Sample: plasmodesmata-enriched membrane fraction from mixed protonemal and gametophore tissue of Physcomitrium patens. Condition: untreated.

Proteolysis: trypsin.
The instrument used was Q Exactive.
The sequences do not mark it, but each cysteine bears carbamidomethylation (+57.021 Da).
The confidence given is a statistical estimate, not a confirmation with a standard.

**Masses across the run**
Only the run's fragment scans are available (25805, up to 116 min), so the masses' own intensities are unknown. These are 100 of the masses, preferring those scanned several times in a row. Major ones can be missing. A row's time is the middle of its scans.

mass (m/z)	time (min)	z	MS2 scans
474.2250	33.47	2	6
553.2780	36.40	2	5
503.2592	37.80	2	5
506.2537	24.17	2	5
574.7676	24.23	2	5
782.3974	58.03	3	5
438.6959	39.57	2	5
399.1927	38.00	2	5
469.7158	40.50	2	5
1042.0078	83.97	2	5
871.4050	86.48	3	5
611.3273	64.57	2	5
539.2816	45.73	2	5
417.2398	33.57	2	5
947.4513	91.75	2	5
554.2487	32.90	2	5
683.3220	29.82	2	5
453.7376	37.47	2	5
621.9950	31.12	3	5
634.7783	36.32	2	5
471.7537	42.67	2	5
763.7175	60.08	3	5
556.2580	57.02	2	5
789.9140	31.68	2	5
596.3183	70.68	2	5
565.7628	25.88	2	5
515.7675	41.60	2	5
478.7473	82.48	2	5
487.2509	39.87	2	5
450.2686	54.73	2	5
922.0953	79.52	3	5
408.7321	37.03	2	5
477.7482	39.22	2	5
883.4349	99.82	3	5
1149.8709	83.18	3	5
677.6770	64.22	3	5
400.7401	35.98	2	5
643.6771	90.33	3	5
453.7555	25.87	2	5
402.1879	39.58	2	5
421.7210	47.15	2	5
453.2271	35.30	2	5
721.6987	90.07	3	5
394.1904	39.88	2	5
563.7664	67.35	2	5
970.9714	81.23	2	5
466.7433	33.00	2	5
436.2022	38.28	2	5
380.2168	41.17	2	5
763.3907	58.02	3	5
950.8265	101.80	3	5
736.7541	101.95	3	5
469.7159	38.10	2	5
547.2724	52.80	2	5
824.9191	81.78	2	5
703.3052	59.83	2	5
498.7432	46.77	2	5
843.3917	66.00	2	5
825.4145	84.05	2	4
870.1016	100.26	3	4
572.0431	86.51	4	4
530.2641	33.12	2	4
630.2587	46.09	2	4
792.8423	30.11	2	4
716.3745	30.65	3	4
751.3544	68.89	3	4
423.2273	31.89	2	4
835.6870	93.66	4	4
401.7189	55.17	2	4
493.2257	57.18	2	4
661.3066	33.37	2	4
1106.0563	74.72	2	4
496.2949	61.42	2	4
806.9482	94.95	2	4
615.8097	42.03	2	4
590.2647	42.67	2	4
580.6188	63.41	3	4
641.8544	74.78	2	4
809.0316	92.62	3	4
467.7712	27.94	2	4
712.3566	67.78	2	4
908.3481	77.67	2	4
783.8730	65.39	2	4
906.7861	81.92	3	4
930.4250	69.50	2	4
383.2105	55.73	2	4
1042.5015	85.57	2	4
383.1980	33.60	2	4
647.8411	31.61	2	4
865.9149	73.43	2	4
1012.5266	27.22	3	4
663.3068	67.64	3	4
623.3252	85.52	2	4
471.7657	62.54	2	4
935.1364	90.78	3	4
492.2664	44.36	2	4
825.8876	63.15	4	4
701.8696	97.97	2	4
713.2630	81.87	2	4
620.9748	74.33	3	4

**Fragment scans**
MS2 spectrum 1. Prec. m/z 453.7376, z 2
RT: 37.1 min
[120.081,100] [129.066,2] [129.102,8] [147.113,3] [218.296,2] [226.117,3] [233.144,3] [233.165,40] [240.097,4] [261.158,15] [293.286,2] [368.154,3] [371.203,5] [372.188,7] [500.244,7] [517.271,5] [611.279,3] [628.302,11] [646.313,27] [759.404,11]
Labelled peaks: imm. F (120.08), y1-H2O (129.10), y1 (147.11), a2 (233.17), b2 (261.16), y6-H2O++ (371.20), b3-H2O (372.19), b4-H2O (500.24), y4 (517.27), b5-H2O (628.30), b5 (646.31), y6 (759.40)
Top candidate: FLEQQNK
Probability: 98%

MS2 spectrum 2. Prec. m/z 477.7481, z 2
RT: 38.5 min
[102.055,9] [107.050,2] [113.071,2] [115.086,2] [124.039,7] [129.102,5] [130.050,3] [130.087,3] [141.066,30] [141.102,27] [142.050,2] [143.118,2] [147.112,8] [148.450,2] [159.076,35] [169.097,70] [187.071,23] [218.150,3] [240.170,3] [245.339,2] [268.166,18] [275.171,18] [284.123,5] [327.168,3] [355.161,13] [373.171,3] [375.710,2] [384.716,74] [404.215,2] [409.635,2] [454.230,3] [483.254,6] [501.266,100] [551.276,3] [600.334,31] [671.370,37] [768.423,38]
Labelled peaks: imm. E (102.06), y1-H2O (129.10), y1-NH3 (130.09), int PA-CO (141.10), y1 (147.11), a2 (159.08), int PA (169.10), b2 (187.07), y2 (218.15), int PAV (268.17), y3 (275.17), b3 (284.12), a4 (327.17), b4 (355.16), y8-H2O++ (375.71), y8++ (384.72), y4 (404.22), b5 (454.23), y5-H2O (483.25), y5 (501.27), b6 (551.28), y6 (600.33), y7 (671.37), y8 (768.42)
Top candidate: GEPAVPEGAK
Probability: 99%

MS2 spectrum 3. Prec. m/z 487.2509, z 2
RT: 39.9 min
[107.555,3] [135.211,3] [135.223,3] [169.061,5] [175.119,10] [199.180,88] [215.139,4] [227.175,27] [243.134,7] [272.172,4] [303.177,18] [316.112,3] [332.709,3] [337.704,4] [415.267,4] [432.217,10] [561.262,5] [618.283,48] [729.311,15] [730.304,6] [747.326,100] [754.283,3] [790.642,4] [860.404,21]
Labelled peaks: y1 (175.12), a2 (199.18), int LE-CO (215.14), b2 (227.18), int LE (243.13), y2 (303.18), int EGE (316.11), y3 (432.22), y4 (561.26), y5 (618.28), y6-H2O (729.31), y6-NH3 (730.30), y6 (747.33), y7 (860.40)
Top candidate: LLEGEEQR
Probability: 99%

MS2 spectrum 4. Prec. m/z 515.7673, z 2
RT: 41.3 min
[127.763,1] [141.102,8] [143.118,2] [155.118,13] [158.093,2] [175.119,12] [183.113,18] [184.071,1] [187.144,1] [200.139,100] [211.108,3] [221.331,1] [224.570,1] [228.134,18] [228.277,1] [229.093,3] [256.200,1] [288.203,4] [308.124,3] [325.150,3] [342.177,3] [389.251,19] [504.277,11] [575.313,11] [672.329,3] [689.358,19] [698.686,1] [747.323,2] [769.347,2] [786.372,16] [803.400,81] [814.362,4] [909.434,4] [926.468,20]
Labelled peaks: y1-NH3 (158.09), y1 (175.12), a2 (200.14), b2-NH3 (211.11), b2 (228.13), int NN (229.09), b3-NH3 (325.15), b3 (342.18), y4 (504.28), y5 (575.31), y6-NH3 (672.33), y6 (689.36), y7-NH3 (786.37), y7 (803.40)
Top candidate: LNNNALESR
Probability: 98%

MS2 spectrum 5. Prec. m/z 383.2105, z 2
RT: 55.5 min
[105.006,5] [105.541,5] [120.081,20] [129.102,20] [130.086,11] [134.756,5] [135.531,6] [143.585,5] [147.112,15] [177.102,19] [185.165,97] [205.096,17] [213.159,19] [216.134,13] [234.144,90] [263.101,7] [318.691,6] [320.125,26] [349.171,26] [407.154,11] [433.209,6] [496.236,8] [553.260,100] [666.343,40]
Labelled peaks: imm. F (120.08), y1-H2O (129.10), y1-NH3 (130.09), y1 (147.11), int GF-CO (177.10), a2 (185.17), int GF (205.10), b2 (213.16), y2-H2O (216.13), y2 (234.14), int FD (263.10), int GFD (320.13), y3 (349.17), int GFDS (407.15), int LGFD (433.21), y4 (496.24), y5 (553.26), y6 (666.34)
Top candidate: VLGFDSK
Probability: 99%

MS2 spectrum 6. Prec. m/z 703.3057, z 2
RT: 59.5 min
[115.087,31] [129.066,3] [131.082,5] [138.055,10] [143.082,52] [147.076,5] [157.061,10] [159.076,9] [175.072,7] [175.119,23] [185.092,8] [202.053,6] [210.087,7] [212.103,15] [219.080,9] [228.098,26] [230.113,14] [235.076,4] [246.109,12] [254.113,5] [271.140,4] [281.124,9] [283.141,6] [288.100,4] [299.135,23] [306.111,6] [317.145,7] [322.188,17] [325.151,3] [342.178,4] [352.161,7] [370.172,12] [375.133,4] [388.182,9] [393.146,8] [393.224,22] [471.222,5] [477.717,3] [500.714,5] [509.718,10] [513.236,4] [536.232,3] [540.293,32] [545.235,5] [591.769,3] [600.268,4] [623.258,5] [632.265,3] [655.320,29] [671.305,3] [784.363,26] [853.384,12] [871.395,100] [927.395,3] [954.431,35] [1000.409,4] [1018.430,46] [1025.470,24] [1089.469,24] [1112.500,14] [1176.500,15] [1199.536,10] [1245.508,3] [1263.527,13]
Labelled peaks: a2 (115.09), int AS-CO (131.08), b2 (143.08), int SS-CO (147.08), int SS-H2O (157.06), int AS (159.08), int SS (175.07), y1 (175.12), b3-H2O (212.10), int AM[Oxidation] (219.08), int ASS-H2O (228.10), b3 (230.11), int M[Oxidation]S (235.08), int ASS (246.11), int SAM[Oxidation]-H2O (288.10), b4-H2O (299.14), int SAM[Oxidation] (306.11), b4 (317.15), y2 (322.19), b5-H2O (370.17), b5 (388.18), int SSAM[Oxidation] (393.15), y3 (393.22), b6-CH4SO (471.22), y8-CH4SO++ (477.72), y8-H2O++ (500.71), y8++ (509.72), y9-CH4SO++ (513.24), y9-H2O++ (536.23), y4 (540.29), y9++ (545.24), y11-CH4SO++ (600.27), y11-H2O++ (623.26), y11++ (632.27), y5 (655.32), parent-CH4SO++ (671.31), y6 (784.36), y7-H2O (853.38), y7 (871.40), y8-CH4SO (954.43), y8 (1018.43), y9-CH4SO (1025.47), y9 (1089.47), y10-CH4SO (1112.50), y10 (1176.50), y11-CH4SO (1199.54), y11 (1263.53)
Top candidate: AASSAM[Oxidation]SEDFAFR
Probability: 99%

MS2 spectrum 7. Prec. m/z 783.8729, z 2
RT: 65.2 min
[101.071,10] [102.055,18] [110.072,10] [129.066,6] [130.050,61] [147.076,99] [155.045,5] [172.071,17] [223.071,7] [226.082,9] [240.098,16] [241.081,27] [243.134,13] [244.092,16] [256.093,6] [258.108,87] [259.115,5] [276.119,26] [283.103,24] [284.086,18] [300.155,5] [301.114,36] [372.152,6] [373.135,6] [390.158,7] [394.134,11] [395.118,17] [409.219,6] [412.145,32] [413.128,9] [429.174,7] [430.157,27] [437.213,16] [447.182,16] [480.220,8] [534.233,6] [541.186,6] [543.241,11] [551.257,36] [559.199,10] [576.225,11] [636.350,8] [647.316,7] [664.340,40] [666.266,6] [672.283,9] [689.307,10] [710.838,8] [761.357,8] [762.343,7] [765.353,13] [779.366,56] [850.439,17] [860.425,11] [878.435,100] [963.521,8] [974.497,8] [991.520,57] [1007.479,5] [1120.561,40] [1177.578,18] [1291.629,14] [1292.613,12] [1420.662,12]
Labelled peaks: imm. Q (101.07), imm. E (102.06), imm. H (110.07), y1-H2O (129.07), y1-NH3 (130.05), y1 (147.08), int GN (172.07), int NE-H2O (226.08), int LE (243.13), int NE (244.09), y2-H2O (258.11), y2 (276.12), int EGN-H2O (283.10), b3 (300.16), int EGN (301.11), y3-H2O (372.15), y3-NH3 (373.14), y3 (390.16), a4 (409.22), y4-H2O (429.17), y4-NH3 (430.16), b4 (437.21), y4 (447.18), int HNID (480.22), b5-NH3 (534.23), b5 (551.26), y5-NH3 (559.20), y5 (576.23), b6-NH3 (647.32), b6 (664.34), y6-NH3 (672.28), y6 (689.31), b13++ (710.84), b7-H2O (761.36), b7-NH3 (762.34), b7 (779.37), a8 (850.44), b8-H2O (860.43), b8 (878.44), a9 (963.52), b9-NH3 (974.50), b9 (991.52), b10 (1120.56), b11 (1177.58), b12 (1291.63), b13 (1420.66)
Top candidate: LGEHNIDVLEGNEQ
Probability: 99%

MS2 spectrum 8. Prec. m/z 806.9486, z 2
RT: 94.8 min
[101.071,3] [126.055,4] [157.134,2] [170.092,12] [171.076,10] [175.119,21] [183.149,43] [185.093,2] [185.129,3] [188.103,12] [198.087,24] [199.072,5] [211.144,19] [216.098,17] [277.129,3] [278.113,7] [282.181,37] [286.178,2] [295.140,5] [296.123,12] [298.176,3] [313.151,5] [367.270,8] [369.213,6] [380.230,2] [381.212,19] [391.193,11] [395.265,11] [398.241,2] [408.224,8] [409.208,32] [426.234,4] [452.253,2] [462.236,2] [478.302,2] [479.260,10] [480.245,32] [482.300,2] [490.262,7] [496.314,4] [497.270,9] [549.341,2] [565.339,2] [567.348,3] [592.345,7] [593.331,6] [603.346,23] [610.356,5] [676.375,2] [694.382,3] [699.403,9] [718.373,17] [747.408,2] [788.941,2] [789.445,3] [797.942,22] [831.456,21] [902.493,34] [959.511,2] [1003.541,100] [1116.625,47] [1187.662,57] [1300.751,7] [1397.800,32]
Labelled peaks: a1 (101.07), int IA-CO (157.13), y1 (175.12), int PI-CO (183.15), int SP (185.09), int IA (185.13), a2 (188.10), b2-H2O (198.09), b2-NH3 (199.07), int PI (211.14), b2 (216.10), int PIA (282.18), int AIT (286.18), b3-H2O (295.14), b3-NH3 (296.12), int SPI (298.18), b3 (313.15), int SPIA (369.21), y3 (391.19), int PIAI (395.27), a4 (398.24), b4-H2O (408.22), b4-NH3 (409.21), b4 (426.23), b5-H2O (479.26), b5-NH3 (480.25), y4 (490.26), int PIAIT (496.31), b5 (497.27), int PIAITA (567.35), b6-H2O (592.35), b6-NH3 (593.33), y5 (603.35), b6 (610.36), b7-NH3 (694.38), y13++ (699.40), y6 (718.37), parent-H2O++ (797.94), y7 (831.46), y8 (902.49), y9 (1003.54), y10 (1116.63), y11 (1187.66), y12 (1300.75), y13 (1397.80)
Top candidate: QSPIAITALDLVTDR
Probability: 99%

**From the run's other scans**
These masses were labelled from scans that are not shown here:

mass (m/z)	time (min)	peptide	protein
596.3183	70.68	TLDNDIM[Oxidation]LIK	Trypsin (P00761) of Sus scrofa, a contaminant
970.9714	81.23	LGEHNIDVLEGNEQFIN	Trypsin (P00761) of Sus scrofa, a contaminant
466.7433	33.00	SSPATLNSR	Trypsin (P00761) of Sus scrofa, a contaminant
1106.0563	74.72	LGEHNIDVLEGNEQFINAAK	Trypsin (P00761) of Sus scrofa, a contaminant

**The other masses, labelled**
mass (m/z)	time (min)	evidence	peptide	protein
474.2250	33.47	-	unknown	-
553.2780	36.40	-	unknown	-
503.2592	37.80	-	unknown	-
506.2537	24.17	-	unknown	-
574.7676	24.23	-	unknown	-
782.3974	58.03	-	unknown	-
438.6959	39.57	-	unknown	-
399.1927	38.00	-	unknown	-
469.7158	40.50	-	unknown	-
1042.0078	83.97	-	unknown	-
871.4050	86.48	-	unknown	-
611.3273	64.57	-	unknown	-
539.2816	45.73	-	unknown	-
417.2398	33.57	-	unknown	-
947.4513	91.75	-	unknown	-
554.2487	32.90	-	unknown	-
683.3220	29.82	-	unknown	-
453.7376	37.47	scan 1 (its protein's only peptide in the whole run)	FLEQQNK	KRT5 of Homo sapiens (or a close relative), a contaminant (rests on one peptide)
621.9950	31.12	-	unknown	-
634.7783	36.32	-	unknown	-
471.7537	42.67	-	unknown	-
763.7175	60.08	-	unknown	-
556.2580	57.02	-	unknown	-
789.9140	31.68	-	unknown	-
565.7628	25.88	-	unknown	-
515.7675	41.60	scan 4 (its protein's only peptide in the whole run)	LNNNALESR	CRM domain-containing protein (A0A2K1JMB7) (rests on one peptide)
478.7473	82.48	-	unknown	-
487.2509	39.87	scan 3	LLEGEEQR	-
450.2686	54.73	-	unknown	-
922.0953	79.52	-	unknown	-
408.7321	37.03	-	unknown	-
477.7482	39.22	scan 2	GEPAVPEGAK	PpGLP5
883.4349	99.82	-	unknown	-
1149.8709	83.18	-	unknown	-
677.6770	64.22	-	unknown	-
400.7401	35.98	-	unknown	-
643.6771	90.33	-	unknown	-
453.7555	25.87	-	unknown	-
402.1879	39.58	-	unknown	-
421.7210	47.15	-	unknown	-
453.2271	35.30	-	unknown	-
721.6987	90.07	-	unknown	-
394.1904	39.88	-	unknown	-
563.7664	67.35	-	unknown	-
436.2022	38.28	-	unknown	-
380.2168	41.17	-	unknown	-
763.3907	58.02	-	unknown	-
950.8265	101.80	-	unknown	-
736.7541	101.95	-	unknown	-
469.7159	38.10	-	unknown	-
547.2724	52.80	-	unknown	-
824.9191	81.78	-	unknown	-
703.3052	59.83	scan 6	AASSAM[Oxidation]SEDFAFR	a variant or close relative of Germin-like protein (A0A2K1IHT4)
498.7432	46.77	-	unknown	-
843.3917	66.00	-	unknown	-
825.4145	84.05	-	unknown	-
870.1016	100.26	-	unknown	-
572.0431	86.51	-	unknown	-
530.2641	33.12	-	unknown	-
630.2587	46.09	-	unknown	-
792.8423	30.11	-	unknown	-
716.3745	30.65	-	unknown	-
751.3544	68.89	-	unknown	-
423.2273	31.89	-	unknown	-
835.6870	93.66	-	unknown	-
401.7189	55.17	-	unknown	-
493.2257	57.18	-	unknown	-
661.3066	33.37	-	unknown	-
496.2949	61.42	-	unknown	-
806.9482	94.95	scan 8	QSPIAITALDLVTDR	Carbonic anhydrase (A0A7I4FIW7)
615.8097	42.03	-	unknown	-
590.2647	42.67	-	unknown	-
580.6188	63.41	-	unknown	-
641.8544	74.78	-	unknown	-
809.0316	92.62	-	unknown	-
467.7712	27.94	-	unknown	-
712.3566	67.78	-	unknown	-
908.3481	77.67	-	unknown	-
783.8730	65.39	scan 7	LGEHNIDVLEGNEQ	Trypsin (P00761) of Sus scrofa, a contaminant
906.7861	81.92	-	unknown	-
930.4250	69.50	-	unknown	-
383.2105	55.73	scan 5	VLGFDSK	Ribulose bisphosphate carboxylase small subunit, chloroplastic (A0A2K1JM50)
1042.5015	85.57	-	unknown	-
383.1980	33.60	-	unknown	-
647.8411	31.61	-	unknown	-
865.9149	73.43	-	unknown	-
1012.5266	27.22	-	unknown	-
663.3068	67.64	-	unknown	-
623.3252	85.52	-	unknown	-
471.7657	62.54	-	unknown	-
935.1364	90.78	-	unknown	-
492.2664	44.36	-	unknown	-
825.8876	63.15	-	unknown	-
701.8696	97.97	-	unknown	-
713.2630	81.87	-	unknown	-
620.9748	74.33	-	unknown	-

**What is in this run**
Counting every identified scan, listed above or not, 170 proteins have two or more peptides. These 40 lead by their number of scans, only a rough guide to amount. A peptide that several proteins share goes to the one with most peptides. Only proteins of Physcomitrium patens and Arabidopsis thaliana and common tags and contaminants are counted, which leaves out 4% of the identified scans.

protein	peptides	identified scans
Trypsin (P00761, Sus scrofa), a common contaminant	27	253
Germin-like protein (LOC112275621, A0A2K1IHT4)	12	79
Ribulose bisphosphate carboxylase/oxygenase activase, chloroplastic (LOC112292188, A0A2K1JCZ6)	18	29
Germin-like protein (PpGLP5, Q5KSC2)	8	27
Germin-like protein (LOC112277666, A0A2K1IBF5)	8	17
Uncharacterized protein (LOC112291799, A0A2K1JIX3)	6	15
Ribulose bisphosphate carboxylase large chain (rbcL, P34915)	9	14
Uncharacterized protein (LOC112282949, A9S1E8)	8	13
Carbonic anhydrase (LOC112278061, A0A7I4FIW7)	3	13
Ribulose bisphosphate carboxylase small subunit, chloroplastic (LOC112290816, A0A2K1JM50)	8	12
Dirigent protein (LOC112283835, A0A2K1KEM1)	7	12
ATP synthase subunit beta, chloroplastic (atpB, P19366, Arabidopsis thaliana)	7	11
ATP synthase subunit beta, chloroplastic (atpB, P80658)	6	11
Plastocyanin-like domain-containing protein (LOC112273318, A0A2K1IW34)	7	10
Chlorophyll a-b binding protein, chloroplastic (LOC112296073, A0A2K1IZ77)	7	10
Ribulose bisphosphate carboxylase/oxygenase activase, chloroplastic (RCA, P10896, Arabidopsis thaliana)	6	10
Peroxidase (LOC112280888, A0A2K1KPP8)	6	10
Peroxidase (LOC112280862, A0A2K1KNF6)	7	9
40S ribosomal protein S14 (LOC112292145, A9TNC8)	7	9
Ribulose bisphosphate carboxylase small subunit, chloroplastic (LOC112290387, A9U377)	5	9
Cytochrome f (petA, Q6YXL3)	8	8
Large ribosomal subunit protein eL22 (LOC112288714, A0A2K1JSX2)	6	8
Photosystem II CP43 reaction center protein (psbC, Q6YXN9)	5	8
H15 domain-containing protein (LOC112282747, A9SF83)	5	8
Peroxidase (LOC112277786, A9TSH7)	6	7
Photosystem II 10 kDa polypeptide, chloroplastic (LOC112278450, A9S7M9)	5	7
Uncharacterized protein (LOC112288087, A0A2K1JXR7)	4	7
Uncharacterized protein (LOC112273540, A0A7I4BZP8)	3	7
6-phosphogluconate dehydrogenase, decarboxylating (LOC112290604, A9RZ40)	6	6
Phosphoglycerate kinase (LOC112281452, A9TC11)	6	6
Peroxidase (LOC112295827, A0A2K1IYM6)	6	6
Peroxidase (LOC112272846, A9U297)	6	6
Large ribosomal subunit protein uL5c (PHYPA_002810, A0A2K1L1W3)	6	6
Chaperone protein ClpC1, chloroplastic (CLPC1, Q9FI56, Arabidopsis thaliana)	5	6
L-ascorbate oxidase (LOC112280552, A0A2K1KTP9)	5	6
23 kDa subunit of oxygen evolving system of photosystem II (LOC112288622, A0A2K1JUF3)	5	6
Germin-like protein (PpGLP2, Q5KSC4)	5	6
Uncharacterized protein (LOC112273668, A0A2K1ITG5)	5	6
Ribulose bisphosphate carboxylase small subunit (Q9SXH1)	4	6
Uncharacterized protein (LOC112294774, A9SDP8)	3	6